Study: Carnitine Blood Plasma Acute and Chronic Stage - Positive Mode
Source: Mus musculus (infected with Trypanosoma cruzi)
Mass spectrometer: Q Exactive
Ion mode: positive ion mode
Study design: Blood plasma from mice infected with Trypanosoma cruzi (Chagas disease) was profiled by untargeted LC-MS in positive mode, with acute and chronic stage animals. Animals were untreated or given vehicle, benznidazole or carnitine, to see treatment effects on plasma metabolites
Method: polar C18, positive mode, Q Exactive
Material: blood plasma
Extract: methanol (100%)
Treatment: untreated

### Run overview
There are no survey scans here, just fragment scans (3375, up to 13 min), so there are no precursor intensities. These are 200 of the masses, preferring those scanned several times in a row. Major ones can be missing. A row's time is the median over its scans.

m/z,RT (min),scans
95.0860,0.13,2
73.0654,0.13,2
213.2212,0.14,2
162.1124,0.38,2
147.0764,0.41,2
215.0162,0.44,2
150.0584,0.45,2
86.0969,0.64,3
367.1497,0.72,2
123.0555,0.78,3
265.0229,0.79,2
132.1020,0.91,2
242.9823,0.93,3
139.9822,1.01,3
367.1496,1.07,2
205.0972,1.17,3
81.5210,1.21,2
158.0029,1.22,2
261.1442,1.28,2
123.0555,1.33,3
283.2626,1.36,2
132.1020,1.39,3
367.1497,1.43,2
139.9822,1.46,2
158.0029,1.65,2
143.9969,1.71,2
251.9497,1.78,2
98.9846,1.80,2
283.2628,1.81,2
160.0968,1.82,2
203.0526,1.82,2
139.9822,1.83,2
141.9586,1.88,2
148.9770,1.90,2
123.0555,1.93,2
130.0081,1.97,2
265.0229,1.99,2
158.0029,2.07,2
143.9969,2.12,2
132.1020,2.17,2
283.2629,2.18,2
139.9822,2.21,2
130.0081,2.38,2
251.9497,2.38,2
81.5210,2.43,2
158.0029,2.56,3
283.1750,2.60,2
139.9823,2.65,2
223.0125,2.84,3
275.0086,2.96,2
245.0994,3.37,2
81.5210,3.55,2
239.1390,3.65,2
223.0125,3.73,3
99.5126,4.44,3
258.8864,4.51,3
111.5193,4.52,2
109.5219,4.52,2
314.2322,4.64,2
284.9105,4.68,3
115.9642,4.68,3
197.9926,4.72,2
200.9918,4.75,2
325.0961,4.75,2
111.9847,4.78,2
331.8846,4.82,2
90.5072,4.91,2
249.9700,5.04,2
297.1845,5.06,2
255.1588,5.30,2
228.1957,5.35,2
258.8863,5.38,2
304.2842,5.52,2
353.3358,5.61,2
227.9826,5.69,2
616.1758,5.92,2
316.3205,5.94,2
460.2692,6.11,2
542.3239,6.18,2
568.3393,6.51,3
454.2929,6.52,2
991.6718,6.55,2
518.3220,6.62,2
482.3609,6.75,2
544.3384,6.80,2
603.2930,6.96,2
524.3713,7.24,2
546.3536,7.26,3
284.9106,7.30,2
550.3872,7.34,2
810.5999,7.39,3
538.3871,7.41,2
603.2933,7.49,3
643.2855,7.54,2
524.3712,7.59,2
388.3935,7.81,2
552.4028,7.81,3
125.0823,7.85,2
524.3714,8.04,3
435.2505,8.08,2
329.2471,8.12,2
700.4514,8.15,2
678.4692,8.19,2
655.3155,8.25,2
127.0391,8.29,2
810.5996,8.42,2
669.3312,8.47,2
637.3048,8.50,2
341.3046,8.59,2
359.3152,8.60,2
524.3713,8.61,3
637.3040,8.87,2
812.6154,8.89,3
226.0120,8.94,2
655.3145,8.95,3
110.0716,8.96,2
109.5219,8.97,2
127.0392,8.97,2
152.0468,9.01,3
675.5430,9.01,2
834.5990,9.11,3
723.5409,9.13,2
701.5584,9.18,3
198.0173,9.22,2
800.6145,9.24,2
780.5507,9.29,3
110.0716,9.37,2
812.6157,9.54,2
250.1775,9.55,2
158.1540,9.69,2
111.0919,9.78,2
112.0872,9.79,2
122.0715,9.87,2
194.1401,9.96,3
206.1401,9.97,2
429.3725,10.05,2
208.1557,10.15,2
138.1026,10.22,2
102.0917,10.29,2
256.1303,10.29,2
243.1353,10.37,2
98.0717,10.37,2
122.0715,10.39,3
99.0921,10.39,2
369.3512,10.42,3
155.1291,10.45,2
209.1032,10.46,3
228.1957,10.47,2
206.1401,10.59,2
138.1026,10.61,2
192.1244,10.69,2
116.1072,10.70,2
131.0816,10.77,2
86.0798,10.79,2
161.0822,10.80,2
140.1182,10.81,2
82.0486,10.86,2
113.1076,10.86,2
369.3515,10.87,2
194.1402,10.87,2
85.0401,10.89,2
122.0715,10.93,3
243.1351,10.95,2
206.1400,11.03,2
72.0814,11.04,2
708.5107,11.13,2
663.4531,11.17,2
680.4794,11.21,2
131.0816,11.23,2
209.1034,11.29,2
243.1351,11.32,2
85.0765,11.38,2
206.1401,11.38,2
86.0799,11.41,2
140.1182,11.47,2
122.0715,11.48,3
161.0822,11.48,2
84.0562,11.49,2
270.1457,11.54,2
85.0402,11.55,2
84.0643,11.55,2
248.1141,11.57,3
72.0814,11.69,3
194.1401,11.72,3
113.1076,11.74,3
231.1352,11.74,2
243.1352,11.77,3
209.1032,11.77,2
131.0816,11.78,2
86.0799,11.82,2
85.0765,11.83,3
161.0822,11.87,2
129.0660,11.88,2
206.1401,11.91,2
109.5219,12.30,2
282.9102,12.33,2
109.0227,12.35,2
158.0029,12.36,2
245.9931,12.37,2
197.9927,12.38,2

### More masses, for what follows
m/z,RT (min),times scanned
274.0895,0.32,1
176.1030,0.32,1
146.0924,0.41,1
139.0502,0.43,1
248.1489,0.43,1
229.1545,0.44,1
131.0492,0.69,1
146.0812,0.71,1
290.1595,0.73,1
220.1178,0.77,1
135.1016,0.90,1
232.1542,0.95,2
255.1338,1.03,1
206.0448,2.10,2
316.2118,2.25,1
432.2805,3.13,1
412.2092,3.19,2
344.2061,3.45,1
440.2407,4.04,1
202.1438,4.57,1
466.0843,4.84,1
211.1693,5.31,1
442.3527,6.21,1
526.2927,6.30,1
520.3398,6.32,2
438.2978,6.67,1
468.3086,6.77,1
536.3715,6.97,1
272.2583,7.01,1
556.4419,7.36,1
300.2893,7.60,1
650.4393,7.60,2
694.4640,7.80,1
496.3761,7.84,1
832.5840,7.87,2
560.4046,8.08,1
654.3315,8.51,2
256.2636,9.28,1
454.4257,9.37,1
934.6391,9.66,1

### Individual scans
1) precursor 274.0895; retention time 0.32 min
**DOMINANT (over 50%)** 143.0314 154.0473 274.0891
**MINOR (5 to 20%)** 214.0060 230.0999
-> Likely CC(NC(C=O)C(O)C(O)C(O)CO)C(=O)O (C9H17NO7, [M+Na]+).
Chance of each structure for C9H17NO7 [M+Na]+:
  CC(NC(C=O)C(O)C(O)C(O)CO)C(=O)O 0.81
  CC(NC1C(O)OC(CO)C(O)C1O)C(=O)O (in silico) 0.03
  other 0.16
Assigned peaks:
  m/z 143.0314 C4H8NaO4+
  m/z 154.0473 C5H9NNaO3+
  m/z 230.0999 C8H17NNaO5+ (loss of CO2)
  m/z 274.0891 C9H17NNaO7+ (precursor)

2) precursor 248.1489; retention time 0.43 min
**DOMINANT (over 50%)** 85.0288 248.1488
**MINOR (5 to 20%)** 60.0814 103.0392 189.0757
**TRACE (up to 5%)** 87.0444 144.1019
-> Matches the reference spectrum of CAR 4:0;O: C11H21NO5, ion [M+H]+. The places of the oxygens and of any double bond are not determined. Compound class: acylcarnitine.
Assigned peaks:
  m/z 60.0814 C3H10N+
  m/z 85.0288 C4H5O2+
  m/z 103.0392 C4H7O3+
  m/z 144.1019 C7H14NO2+
  m/z 189.0757 C8H13O5+ (loss of C3H9N)
  m/z 248.1488 C11H22NO5+ (precursor)

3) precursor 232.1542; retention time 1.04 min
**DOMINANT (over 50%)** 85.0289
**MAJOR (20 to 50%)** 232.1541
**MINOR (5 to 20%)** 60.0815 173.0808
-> [M]+ of CAR 4:0, C11H22NO4; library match, given at the level the spectrum supports. Branching and the place of the chain on the backbone are not determined.
Assigned peaks:
  m/z 60.0815 C3H10N+
  m/z 85.0289 C4H5O2+
  m/z 173.0808 C8H13O4+ (loss of C3H9N)
  m/z 232.1541 C11H22NO4+ (precursor)

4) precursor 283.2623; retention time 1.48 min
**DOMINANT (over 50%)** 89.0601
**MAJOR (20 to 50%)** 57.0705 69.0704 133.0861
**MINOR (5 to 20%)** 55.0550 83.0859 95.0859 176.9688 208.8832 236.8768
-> A weak lead: FA 18:1, C18H34O2, [M+H]+.
Assigned peaks:
  m/z 55.0550 C4H7+
  m/z 57.0705 C4H9+
  m/z 69.0704 C5H9+
  m/z 83.0859 C6H11+
  m/z 95.0859 C7H11+

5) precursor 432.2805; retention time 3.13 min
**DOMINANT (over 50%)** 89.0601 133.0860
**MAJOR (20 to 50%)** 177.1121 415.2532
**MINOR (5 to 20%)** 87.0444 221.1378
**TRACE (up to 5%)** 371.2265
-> Likely Nonaethylene glycol, OCCOCCOCCOCCOCCOCCOCCOCCOCCO (C18H38O10, [M+NH4]+). Likely class: Organooxygen compounds.
Chance of each structure for C18H38O10 [M+NH4]+:
  Nonaethylene glycol, OCCOCCOCCOCCOCCOCCOCCOCCOCCO 0.88
  other 0.12
Assigned peaks:
  m/z 87.0444 C4H7O2+
  m/z 89.0601 C4H9O2+ from *CCOCCO
  m/z 133.0860 C6H13O3+ from *CCOCCOCCO
  m/z 177.1121 C8H17O4+ from *CCOCCOCCOCCO
  m/z 415.2532 C18H39O10+ (loss of NH3)

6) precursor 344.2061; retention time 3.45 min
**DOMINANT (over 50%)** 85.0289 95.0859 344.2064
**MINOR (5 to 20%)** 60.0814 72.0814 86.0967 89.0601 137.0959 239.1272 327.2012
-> [M+H]+ of CAR 10:2;O2, C17H29NO6 (rule-based lipid annotation). Only the carbons, unsaturation and extra oxygens of the chain are known.
Assigned peaks:
  m/z 60.0814 C3H10N+
  m/z 72.0814 C4H10N+
  m/z 85.0289 C4H5O2+
  m/z 86.0967 C5H12N+
  m/z 89.0601 C4H9O2+
  m/z 95.0859 C7H11+
  m/z 137.0959 C9H13O+
  m/z 344.2064 C17H30NO6+ (precursor)

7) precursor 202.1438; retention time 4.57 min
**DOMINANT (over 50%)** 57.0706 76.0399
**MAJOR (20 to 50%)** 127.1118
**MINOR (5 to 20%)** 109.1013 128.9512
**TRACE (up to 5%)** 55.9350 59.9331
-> Likely Capryloylglycine, CCCCCCCC(=O)NCC(=O)O (C10H19NO3, [M+H]+).
Chance of each structure for C10H19NO3 [M+H]+:
  Capryloylglycine, CCCCCCCC(=O)NCC(=O)O 0.75
  other 0.25
Assigned peaks:
  m/z 57.0706 C4H9+ from *CCCC
  m/z 76.0399 C2H6NO2+
  m/z 109.1013 C8H13+ (loss of C2H7NO3)
  m/z 127.1118 C8H15O+ from *C(=O)CCCCCCC

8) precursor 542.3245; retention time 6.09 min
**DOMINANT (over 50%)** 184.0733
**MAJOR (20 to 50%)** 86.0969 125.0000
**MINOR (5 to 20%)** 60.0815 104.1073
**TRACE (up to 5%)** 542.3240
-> Lipid: LPC 20:5 (C28H48NO7P, [M+H]+). Double-bond position and branching are not determined.
Assigned peaks:
  m/z 60.0815 C3H10N+
  m/z 86.0969 C5H12N+
  m/z 104.1073 C5H14NO+
  m/z 125.0000 C2H6O4P+
  m/z 184.0733 C5H15NO4P+
  m/z 542.3240 C28H49NO7P+ (precursor)

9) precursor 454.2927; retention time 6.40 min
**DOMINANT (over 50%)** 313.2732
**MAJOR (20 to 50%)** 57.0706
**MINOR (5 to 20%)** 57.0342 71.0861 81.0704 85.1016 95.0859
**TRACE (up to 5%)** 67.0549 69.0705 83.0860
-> LPE 16:0, C21H44NO7P, [M+H]+; lysophosphatidylethanolamine by its class-specific fragments.
Assigned peaks:
  m/z 57.0342 C3H5O+
  m/z 57.0706 C4H9+
  m/z 67.0549 C5H7+
  m/z 69.0705 C5H9+
  m/z 71.0861 C5H11+
  m/z 81.0704 C6H9+
  m/z 83.0860 C6H11+
  m/z 85.1016 C6H13+
  m/z 95.0859 C7H11+
  m/z 313.2732 C19H37O3+

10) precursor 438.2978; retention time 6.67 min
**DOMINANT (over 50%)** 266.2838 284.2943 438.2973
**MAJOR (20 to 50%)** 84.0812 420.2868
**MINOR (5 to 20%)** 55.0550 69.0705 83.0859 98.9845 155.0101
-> [M+H]+ of LPE O-16:1, C21H44NO6P; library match, given at the level the spectrum supports.
Assigned peaks:
  m/z 83.0859 C6H11+
  m/z 84.0812 C5H10N+
  m/z 98.9845 H4O4P+
  m/z 155.0101 C3H8O5P+
  m/z 266.2838 C18H36N+
  m/z 284.2943 C18H38NO+
  m/z 420.2868 C21H43NO5P+ (loss of H2O)
  m/z 438.2973 C21H45NO6P+ (precursor)

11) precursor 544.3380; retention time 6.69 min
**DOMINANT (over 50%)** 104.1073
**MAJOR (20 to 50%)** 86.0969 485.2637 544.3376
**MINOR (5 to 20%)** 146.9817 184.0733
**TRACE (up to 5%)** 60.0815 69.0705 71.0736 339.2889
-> C26H52NO7P, seen as [M+Na]+: LPC 18:1. The chain is known only by its carbons and double bonds.
Assigned peaks:
  m/z 86.0969 C5H12N+
  m/z 104.1073 C5H14NO+
  m/z 146.9817 C2H5NaO4P+
  m/z 485.2637 C23H43NaO7P+ (loss of C3H9N)
  m/z 544.3376 C26H52NNaO7P+ (precursor)

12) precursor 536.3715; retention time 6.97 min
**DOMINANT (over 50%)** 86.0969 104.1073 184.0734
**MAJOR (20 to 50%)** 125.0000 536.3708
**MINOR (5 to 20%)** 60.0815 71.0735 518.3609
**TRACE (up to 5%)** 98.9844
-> lysophosphatidylcholine; LPC 19:1; C27H54NO7P; [M+H]+.
Assigned peaks:
  m/z 60.0815 C3H10N+
  m/z 86.0969 C5H12N+
  m/z 104.1073 C5H14NO+
  m/z 125.0000 C2H6O4P+
  m/z 184.0734 C5H15NO4P+
  m/z 518.3609 C27H53NO6P+ (loss of H2O)
  m/z 536.3708 C27H55NO7P+ (precursor)

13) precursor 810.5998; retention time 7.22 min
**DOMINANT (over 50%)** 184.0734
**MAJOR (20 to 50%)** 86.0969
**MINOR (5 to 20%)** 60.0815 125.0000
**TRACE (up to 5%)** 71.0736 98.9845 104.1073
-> [M+H]+ of PC 38:4, C46H84NO8P (rule-based lipid annotation). Sum composition; the individual chains are not resolved.
Assigned peaks:
  m/z 60.0815 C3H10N+
  m/z 86.0969 C5H12N+
  m/z 104.1073 C5H14NO+
  m/z 125.0000 C2H6O4P+
  m/z 184.0734 C5H15NO4P+

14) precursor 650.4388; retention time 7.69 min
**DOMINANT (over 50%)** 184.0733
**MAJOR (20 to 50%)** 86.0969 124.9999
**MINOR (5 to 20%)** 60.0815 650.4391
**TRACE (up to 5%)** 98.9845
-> Likely the lipid PC 25:1;O (C33H65NO9P, [M]+).
Assigned peaks:
  m/z 60.0815 C3H10N+
  m/z 86.0969 C5H12N+
  m/z 124.9999 C2H6O4P+
  m/z 184.0733 C5H15NO4P+
  m/z 650.4391 C33H65NO9P+ (precursor)

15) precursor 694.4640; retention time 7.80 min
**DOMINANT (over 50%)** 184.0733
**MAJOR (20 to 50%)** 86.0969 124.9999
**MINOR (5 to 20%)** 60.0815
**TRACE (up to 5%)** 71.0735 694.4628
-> [M]+ of PC 27:1;O2, C35H69NO10P.
Assigned peaks:
  m/z 60.0815 C3H10N+
  m/z 86.0969 C5H12N+
  m/z 124.9999 C2H6O4P+
  m/z 184.0733 C5H15NO4P+
  m/z 694.4628 C35H69NO10P+ (precursor)

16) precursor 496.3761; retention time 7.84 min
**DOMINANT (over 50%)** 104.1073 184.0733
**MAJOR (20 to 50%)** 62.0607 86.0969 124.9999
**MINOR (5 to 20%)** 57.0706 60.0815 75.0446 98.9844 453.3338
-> A weak lead: LPC O-17:0, C25H54NO6P, [M+H]+.
Assigned peaks:
  m/z 57.0706 C4H9+
  m/z 60.0815 C3H10N+
  m/z 62.0607 C2H8NO+
  m/z 75.0446 C3H7O2+
  m/z 86.0969 C5H12N+
  m/z 98.9844 H4O4P+
  m/z 104.1073 C5H14NO+
  m/z 124.9999 C2H6O4P+
  m/z 184.0733 C5H15NO4P+
  m/z 453.3338 C23H50O6P+ (loss of C2H5N)

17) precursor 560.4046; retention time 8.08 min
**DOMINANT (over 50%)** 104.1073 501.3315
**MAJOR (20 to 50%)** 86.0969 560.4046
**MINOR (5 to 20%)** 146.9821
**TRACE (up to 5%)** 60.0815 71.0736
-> Likely the lipid LPC O-20:0 (C28H60NO6P, [M+Na]+).
Assigned peaks:
  m/z 60.0815 C3H10N+
  m/z 86.0969 C5H12N+
  m/z 104.1073 C5H14NO+
  m/z 146.9821 C2H5NaO4P+
  m/z 501.3315 C25H51NaO6P+ (loss of C3H9N)
  m/z 560.4046 C28H60NNaO6P+ (precursor)

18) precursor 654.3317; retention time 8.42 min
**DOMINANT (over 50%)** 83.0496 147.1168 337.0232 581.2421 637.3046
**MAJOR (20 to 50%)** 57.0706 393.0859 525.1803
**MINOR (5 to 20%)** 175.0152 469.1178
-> Tentatively CC(C)(C)c1ccc(OP2(=O)OCC3(CO2)COP(=O)(Oc2ccc(C(C)(C)C)cc2C(C)(C)C)OC3)c(C(C)(C)C)c1 (C33H50O8P2, [M+NH4]+).
Chance of each structure for C33H50O8P2 [M+NH4]+:
  CC(C)(C)c1ccc(OP2(=O)OCC3(CO2)COP(=O)(Oc2ccc(C(C)(C)C)cc2C(C)(C)C)OC3)c(C(C)(C)C)c1 0.51
  other 0.49
Assigned peaks:
  m/z 57.0706 C4H9+
  m/z 83.0496 C5H7O+
  m/z 147.1168 C11H15+
  m/z 175.0152 C6H8O4P+
  m/z 393.0859 C15H23O8P2+
  m/z 469.1178 C21H27O8P2+
  m/z 525.1803 C25H35O8P2+
  m/z 581.2421 C29H43O8P2+ (loss of C4H11N)
  m/z 637.3046 C33H51O8P2+ (loss of NH3)

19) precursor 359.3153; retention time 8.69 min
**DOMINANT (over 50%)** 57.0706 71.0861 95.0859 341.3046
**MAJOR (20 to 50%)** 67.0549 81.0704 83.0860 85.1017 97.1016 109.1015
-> Lipid MG 18:0 (C21H42O4, [M+H]+), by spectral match. The spectrum gives chain length, not branching or attachment site. Class: monoacylglycerol.
Assigned peaks:
  m/z 57.0706 C4H9+
  m/z 67.0549 C5H7+
  m/z 71.0861 C5H11+
  m/z 81.0704 C6H9+
  m/z 83.0860 C6H11+
  m/z 85.1017 C6H13+
  m/z 95.0859 C7H11+
  m/z 97.1016 C7H13+
  m/z 109.1015 C8H13+
  m/z 341.3046 C21H41O3+ (loss of H2O)

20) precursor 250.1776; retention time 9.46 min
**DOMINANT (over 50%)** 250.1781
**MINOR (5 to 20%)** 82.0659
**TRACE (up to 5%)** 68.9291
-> Likely 1-(heptan-2-ylamino)cyclopentane-1-carboxylic acid, CCCCCC(C)NC1(C(=O)O)CCCC1 (C13H25NO2, [M+Na]+). This ion alone may not settle the call.
Assigned peaks:
  m/z 82.0659 C5H8N+
  m/z 250.1781 C13H25NNaO2+ (precursor)

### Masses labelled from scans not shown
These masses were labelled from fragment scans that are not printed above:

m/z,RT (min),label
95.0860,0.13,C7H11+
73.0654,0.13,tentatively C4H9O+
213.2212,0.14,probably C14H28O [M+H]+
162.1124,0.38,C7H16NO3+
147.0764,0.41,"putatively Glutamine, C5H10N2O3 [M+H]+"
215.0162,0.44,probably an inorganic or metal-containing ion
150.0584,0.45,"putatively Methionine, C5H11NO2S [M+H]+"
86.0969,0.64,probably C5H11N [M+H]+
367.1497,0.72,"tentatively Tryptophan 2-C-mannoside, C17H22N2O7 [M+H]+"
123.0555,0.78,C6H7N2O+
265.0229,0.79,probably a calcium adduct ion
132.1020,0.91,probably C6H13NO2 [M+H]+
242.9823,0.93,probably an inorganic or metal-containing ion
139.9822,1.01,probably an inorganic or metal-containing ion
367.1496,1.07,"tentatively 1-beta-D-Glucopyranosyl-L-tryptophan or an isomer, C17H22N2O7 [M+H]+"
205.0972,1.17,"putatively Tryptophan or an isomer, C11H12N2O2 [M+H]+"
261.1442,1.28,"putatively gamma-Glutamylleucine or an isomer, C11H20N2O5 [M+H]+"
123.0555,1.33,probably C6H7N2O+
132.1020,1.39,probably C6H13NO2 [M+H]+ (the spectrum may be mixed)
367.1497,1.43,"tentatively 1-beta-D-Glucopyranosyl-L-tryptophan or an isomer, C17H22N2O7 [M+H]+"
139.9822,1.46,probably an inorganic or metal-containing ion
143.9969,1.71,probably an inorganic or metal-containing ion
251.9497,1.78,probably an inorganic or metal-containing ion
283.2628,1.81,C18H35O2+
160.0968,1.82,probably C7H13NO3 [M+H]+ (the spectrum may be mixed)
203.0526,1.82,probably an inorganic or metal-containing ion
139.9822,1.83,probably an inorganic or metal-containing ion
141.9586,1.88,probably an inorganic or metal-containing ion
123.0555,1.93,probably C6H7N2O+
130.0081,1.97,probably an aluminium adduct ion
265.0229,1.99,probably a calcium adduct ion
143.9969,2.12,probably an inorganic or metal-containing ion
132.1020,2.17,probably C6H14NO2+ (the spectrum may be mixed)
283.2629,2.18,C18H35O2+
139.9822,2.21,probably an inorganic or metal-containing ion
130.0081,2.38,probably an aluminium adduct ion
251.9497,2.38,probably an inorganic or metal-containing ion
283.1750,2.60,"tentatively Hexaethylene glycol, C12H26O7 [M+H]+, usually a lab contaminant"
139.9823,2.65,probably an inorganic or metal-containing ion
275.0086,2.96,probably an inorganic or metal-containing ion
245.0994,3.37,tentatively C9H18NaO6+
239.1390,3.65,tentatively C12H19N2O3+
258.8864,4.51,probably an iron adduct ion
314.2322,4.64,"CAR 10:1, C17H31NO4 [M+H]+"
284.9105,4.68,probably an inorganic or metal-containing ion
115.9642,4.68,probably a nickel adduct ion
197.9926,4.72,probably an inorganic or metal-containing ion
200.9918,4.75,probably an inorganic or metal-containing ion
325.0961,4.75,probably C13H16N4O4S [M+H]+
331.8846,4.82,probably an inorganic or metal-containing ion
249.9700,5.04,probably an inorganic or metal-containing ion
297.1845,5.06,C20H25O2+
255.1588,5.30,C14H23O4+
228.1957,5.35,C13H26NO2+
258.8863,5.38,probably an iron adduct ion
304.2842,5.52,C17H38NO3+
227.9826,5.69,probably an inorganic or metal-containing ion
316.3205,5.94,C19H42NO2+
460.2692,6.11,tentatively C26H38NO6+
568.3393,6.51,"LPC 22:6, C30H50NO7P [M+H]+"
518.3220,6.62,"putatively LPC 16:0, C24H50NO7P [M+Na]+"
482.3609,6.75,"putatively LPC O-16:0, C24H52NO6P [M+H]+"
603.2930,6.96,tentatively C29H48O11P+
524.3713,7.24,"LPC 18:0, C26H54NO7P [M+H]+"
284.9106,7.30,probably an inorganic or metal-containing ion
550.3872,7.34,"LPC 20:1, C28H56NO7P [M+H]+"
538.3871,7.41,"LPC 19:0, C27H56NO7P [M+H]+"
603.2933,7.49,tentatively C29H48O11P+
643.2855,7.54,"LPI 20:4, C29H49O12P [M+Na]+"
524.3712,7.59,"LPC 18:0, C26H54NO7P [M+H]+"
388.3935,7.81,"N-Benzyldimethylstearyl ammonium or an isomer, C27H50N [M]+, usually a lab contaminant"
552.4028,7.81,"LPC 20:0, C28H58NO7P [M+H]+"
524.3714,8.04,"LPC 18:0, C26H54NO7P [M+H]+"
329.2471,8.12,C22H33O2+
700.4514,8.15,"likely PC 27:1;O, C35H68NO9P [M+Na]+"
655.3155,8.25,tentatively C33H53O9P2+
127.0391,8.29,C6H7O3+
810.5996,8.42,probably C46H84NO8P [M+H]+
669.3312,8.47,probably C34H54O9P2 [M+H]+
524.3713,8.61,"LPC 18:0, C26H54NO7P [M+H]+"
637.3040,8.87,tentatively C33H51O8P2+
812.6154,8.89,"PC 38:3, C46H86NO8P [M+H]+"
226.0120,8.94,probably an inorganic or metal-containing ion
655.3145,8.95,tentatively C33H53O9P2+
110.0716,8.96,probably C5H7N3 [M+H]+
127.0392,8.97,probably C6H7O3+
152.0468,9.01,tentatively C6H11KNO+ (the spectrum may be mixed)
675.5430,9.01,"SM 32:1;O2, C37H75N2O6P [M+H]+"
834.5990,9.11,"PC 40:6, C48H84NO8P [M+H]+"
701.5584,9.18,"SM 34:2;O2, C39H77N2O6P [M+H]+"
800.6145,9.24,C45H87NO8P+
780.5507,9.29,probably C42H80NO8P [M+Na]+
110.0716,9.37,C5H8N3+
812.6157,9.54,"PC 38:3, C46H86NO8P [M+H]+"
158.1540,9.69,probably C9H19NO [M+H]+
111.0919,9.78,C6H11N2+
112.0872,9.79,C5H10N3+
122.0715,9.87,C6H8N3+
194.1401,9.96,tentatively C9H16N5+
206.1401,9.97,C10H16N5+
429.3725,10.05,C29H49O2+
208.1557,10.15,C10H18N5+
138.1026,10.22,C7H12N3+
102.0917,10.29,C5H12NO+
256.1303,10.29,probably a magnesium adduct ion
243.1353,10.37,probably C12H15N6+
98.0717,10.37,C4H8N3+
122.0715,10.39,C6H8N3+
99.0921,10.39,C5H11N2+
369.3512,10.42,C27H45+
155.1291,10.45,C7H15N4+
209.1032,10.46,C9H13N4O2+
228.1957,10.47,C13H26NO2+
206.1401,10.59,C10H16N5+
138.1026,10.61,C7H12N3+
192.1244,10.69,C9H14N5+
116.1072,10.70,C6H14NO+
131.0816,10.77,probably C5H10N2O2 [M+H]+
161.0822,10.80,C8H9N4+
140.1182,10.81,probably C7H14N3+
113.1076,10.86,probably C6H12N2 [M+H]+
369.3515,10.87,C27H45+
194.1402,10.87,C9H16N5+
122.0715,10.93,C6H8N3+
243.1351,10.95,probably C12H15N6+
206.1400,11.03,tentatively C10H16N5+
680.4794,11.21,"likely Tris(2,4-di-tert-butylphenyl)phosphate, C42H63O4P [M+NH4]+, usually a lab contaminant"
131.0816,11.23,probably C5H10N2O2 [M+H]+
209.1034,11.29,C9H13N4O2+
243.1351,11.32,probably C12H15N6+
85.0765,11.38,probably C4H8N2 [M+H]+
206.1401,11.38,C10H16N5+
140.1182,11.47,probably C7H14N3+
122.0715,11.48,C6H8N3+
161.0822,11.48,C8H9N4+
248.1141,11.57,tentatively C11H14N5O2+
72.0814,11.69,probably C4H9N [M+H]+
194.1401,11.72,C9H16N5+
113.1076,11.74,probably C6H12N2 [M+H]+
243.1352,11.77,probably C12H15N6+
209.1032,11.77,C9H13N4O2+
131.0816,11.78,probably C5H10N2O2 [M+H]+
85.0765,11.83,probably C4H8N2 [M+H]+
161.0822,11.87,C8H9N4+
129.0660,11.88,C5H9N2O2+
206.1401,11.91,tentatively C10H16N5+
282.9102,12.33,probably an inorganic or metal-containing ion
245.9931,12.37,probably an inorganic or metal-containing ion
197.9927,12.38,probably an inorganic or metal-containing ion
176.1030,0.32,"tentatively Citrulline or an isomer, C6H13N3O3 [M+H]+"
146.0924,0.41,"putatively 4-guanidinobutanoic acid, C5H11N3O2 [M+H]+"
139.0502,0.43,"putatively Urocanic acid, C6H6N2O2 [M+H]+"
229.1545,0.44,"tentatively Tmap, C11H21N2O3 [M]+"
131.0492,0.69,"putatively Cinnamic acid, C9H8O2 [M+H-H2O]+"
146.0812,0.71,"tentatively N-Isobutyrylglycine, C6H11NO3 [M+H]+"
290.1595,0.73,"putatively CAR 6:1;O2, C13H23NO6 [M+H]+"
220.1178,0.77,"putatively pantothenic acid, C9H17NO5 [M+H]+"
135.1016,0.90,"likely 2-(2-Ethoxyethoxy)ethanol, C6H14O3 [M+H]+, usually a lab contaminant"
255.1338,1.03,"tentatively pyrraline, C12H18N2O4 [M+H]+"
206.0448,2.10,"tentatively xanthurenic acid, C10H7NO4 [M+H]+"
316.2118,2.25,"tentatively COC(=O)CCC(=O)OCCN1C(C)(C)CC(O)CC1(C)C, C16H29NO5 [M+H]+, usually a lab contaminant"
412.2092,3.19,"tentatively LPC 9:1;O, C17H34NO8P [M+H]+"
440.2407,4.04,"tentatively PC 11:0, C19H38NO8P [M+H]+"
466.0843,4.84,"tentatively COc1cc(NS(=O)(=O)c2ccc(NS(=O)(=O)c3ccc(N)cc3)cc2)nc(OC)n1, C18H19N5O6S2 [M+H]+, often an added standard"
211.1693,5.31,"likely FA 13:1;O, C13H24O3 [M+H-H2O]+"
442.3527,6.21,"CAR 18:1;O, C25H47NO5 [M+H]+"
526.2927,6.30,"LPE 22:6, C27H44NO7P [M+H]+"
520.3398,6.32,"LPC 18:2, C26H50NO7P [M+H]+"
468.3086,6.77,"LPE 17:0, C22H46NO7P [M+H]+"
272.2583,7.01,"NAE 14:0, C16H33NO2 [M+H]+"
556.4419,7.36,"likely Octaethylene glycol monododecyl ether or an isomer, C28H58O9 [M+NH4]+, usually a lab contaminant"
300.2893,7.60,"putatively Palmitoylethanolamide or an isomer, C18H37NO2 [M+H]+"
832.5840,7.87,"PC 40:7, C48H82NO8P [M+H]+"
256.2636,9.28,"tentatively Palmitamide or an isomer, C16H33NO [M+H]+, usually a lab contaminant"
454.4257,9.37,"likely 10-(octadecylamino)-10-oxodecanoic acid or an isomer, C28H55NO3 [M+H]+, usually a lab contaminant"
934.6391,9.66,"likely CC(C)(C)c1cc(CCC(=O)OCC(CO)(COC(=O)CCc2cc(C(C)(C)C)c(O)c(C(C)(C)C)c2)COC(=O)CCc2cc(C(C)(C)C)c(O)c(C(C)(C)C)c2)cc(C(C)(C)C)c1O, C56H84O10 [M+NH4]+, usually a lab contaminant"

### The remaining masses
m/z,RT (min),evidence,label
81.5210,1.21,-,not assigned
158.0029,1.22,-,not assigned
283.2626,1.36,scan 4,"tentatively FA 18:1, C18H34O2 [M+H]+"
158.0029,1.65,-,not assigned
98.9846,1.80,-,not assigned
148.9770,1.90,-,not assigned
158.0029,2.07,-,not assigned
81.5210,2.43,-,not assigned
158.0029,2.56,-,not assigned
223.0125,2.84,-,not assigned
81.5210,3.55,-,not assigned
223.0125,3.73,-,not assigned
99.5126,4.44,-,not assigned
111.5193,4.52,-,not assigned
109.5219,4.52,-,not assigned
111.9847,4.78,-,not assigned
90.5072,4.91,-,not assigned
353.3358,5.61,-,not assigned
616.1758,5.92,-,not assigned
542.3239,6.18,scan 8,"LPC 20:5, C28H48NO7P [M+H]+"
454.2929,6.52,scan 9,"LPE 16:0, C21H44NO7P [M+H]+"
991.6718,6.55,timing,probably [2M+H]+ of the molecule that gives 518.3220 (putatively LPC 16:0)
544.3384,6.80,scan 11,"putatively LPC 18:1, C26H52NO7P [M+Na]+"
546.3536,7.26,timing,probably [M+Na]+ of the molecule that gives 524.3713 (LPC 18:0)
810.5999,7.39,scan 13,"PC 38:4, C46H84NO8P [M+H]+"
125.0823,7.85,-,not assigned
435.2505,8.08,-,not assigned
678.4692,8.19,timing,probably [M+H]+ of the molecule that gives 700.4514 (likely PC 27:1;O)
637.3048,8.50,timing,"probably [M+H]+ of the molecule that gives 654.3315 (C33H50O8P2), usually a lab contaminant"
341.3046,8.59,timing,probably [M+H-H2O]+ of the molecule that gives 359.3152 (putatively MG 18:0)
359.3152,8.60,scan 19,"putatively MG 18:0, C21H42O4 [M+H]+"
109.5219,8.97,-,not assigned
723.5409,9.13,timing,probably [M+Na]+ of the molecule that gives 701.5584 (SM 34:2;O2)
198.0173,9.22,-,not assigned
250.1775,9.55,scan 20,"likely 1-(heptan-2-ylamino)cyclopentane-1-carboxylic acid, C13H25NO2 [M+Na]+"
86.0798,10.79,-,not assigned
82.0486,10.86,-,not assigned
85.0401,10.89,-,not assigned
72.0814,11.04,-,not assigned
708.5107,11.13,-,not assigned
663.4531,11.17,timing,"probably [M+H]+ of the molecule that gives 680.4794 (likely Tris(2,4-di-tert-butylphenyl)phosphate), usually a lab contaminant"
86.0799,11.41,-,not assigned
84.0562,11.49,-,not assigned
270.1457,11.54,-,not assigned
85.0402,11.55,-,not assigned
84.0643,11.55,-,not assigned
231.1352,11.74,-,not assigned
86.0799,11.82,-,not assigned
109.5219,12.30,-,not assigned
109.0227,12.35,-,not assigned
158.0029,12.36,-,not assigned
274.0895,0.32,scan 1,"likely CC(NC(C=O)C(O)C(O)C(O)CO)C(=O)O, C9H17NO7 [M+Na]+"
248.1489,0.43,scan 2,"putatively CAR 4:0;O, C11H21NO5 [M+H]+"
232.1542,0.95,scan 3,"putatively CAR 4:0, C11H22NO4 [M]+"
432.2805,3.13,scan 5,"likely Nonaethylene glycol, C18H38O10 [M+NH4]+, usually a lab contaminant"
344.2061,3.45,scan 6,"CAR 10:2;O2, C17H29NO6 [M+H]+"
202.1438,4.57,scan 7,"likely Capryloylglycine, C10H19NO3 [M+H]+"
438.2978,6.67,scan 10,"putatively LPE O-16:1, C21H44NO6P [M+H]+"
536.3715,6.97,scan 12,"LPC 19:1, C27H54NO7P [M+H]+"
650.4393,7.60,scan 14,"likely PC 25:1;O, C33H65NO9P [M]+"
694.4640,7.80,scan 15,"PC 27:1;O2, C35H69NO10P [M]+"
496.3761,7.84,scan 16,"tentatively LPC O-17:0, C25H54NO6P [M+H]+"
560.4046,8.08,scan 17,"likely LPC O-20:0, C28H60NO6P [M+Na]+"
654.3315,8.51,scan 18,"tentatively CC(C)(C)c1ccc(OP2(=O)OCC3(CO2)COP(=O)(Oc2ccc(C(C)(C)C)cc2C(C)(C)C)OC3)c(C(C)(C)C)c1, C33H50O8P2 [M+NH4]+, usually a lab contaminant"

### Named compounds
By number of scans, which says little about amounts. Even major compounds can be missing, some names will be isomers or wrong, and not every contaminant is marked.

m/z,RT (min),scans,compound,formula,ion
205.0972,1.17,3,putatively Tryptophan or an isomer,C11H12N2O2,[M+H]+
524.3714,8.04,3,LPC 18:0,C26H54NO7P,[M+H]+
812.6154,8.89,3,PC 38:3,C46H86NO8P,[M+H]+
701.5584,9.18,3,SM 34:2;O2,C39H77N2O6P,[M+H]+
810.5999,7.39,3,PC 38:4,C46H84NO8P,[M+H]+
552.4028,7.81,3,LPC 20:0,C28H58NO7P,[M+H]+
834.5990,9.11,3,PC 40:6,C48H84NO8P,[M+H]+
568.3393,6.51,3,LPC 22:6,C30H50NO7P,[M+H]+
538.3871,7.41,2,LPC 19:0,C27H56NO7P,[M+H]+
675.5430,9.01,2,SM 32:1;O2,C37H75N2O6P,[M+H]+
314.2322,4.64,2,CAR 10:1,C17H31NO4,[M+H]+
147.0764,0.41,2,putatively Glutamine,C5H10N2O3,[M+H]+
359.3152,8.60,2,putatively MG 18:0,C21H42O4,[M+H]+
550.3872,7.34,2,LPC 20:1,C28H56NO7P,[M+H]+
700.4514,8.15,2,likely PC 27:1;O,C35H68NO9P,[M+Na]+
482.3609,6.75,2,putatively LPC O-16:0,C24H52NO6P,[M+H]+
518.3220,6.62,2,putatively LPC 16:0,C24H50NO7P,[M+Na]+
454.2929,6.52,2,LPE 16:0,C21H44NO7P,[M+H]+
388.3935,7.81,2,"N-Benzyldimethylstearyl ammonium or an isomer, usually a lab contaminant",C27H50N,[M]+
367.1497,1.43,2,tentatively 1-beta-D-Glucopyranosyl-L-tryptophan or an isomer,C17H22N2O7,[M+H]+
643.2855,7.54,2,LPI 20:4,C29H49O12P,[M+Na]+
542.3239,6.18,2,LPC 20:5,C28H48NO7P,[M+H]+
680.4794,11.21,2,"likely Tris(2,4-di-tert-butylphenyl)phosphate, usually a lab contaminant",C42H63O4P,[M+NH4]+
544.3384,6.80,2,putatively LPC 18:1,C26H52NO7P,[M+Na]+
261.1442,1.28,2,putatively gamma-Glutamylleucine or an isomer,C11H20N2O5,[M+H]+
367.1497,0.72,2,tentatively Tryptophan 2-C-mannoside,C17H22N2O7,[M+H]+
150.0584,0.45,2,putatively Methionine,C5H11NO2S,[M+H]+
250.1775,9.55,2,likely 1-(heptan-2-ylamino)cyclopentane-1-carboxylic acid,C13H25NO2,[M+Na]+
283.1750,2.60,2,"tentatively Hexaethylene glycol, usually a lab contaminant",C12H26O7,[M+H]+
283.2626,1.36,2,tentatively FA 18:1,C18H34O2,[M+H]+
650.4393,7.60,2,likely PC 25:1;O,C33H65NO9P,[M]+
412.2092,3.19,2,tentatively LPC 9:1;O,C17H34NO8P,[M+H]+
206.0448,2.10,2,tentatively xanthurenic acid,C10H7NO4,[M+H]+
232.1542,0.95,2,putatively CAR 4:0,C11H22NO4,[M]+
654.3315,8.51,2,"tentatively CC(C)(C)c1ccc(OP2(=O)OCC3(CO2)COP(=O)(Oc2ccc(C(C)(C)C)cc2C(C)(C)C)OC3)c(C(C)(C)C)c1, usually a lab contaminant",C33H50O8P2,[M+NH4]+
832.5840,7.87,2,PC 40:7,C48H82NO8P,[M+H]+
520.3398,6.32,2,LPC 18:2,C26H50NO7P,[M+H]+
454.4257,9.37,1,"likely 10-(octadecylamino)-10-oxodecanoic acid or an isomer, usually a lab contaminant",C28H55NO3,[M+H]+
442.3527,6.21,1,CAR 18:1;O,C25H47NO5,[M+H]+
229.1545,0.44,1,tentatively Tmap,C11H21N2O3,[M]+
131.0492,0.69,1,putatively Cinnamic acid,C9H8O2,[M+H-H2O]+
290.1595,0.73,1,putatively CAR 6:1;O2,C13H23NO6,[M+H]+
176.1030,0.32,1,tentatively Citrulline or an isomer,C6H13N3O3,[M+H]+
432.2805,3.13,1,"likely Nonaethylene glycol, usually a lab contaminant",C18H38O10,[M+NH4]+
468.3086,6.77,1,LPE 17:0,C22H46NO7P,[M+H]+
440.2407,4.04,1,tentatively PC 11:0,C19H38NO8P,[M+H]+
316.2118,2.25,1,"tentatively COC(=O)CCC(=O)OCCN1C(C)(C)CC(O)CC1(C)C, usually a lab contaminant",C16H29NO5,[M+H]+
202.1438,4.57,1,likely Capryloylglycine,C10H19NO3,[M+H]+
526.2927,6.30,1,LPE 22:6,C27H44NO7P,[M+H]+
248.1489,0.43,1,putatively CAR 4:0;O,C11H21NO5,[M+H]+
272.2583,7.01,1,NAE 14:0,C16H33NO2,[M+H]+
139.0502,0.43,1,putatively Urocanic acid,C6H6N2O2,[M+H]+
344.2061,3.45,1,CAR 10:2;O2,C17H29NO6,[M+H]+
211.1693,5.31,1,likely FA 13:1;O,C13H24O3,[M+H-H2O]+
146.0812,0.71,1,tentatively N-Isobutyrylglycine,C6H11NO3,[M+H]+
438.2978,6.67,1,putatively LPE O-16:1,C21H44NO6P,[M+H]+
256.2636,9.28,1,"tentatively Palmitamide or an isomer, usually a lab contaminant",C16H33NO,[M+H]+
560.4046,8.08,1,likely LPC O-20:0,C28H60NO6P,[M+Na]+
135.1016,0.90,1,"likely 2-(2-Ethoxyethoxy)ethanol, usually a lab contaminant",C6H14O3,[M+H]+
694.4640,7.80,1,PC 27:1;O2,C35H69NO10P,[M]+
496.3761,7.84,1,tentatively LPC O-17:0,C25H54NO6P,[M+H]+
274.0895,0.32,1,likely CC(NC(C=O)C(O)C(O)C(O)CO)C(=O)O,C9H17NO7,[M+Na]+
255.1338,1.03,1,tentatively pyrraline,C12H18N2O4,[M+H]+
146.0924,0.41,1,putatively 4-guanidinobutanoic acid,C5H11N3O2,[M+H]+
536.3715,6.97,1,LPC 19:1,C27H54NO7P,[M+H]+
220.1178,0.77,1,putatively pantothenic acid,C9H17NO5,[M+H]+
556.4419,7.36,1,"likely Octaethylene glycol monododecyl ether or an isomer, usually a lab contaminant",C28H58O9,[M+NH4]+
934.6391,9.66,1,"likely CC(C)(C)c1cc(CCC(=O)OCC(CO)(COC(=O)CCc2cc(C(C)(C)C)c(O)c(C(C)(C)C)c2)COC(=O)CCc2cc(C(C)(C)C)c(O)c(C(C)(C)C)c2)cc(C(C)(C)C)c1O, usually a lab contaminant",C56H84O10,[M+NH4]+
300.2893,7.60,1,putatively Palmitoylethanolamide or an isomer,C18H37NO2,[M+H]+
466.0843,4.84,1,"tentatively COc1cc(NS(=O)(=O)c2ccc(NS(=O)(=O)c3ccc(N)cc3)cc2)nc(OC)n1, often an added standard",C18H19N5O6S2,[M+H]+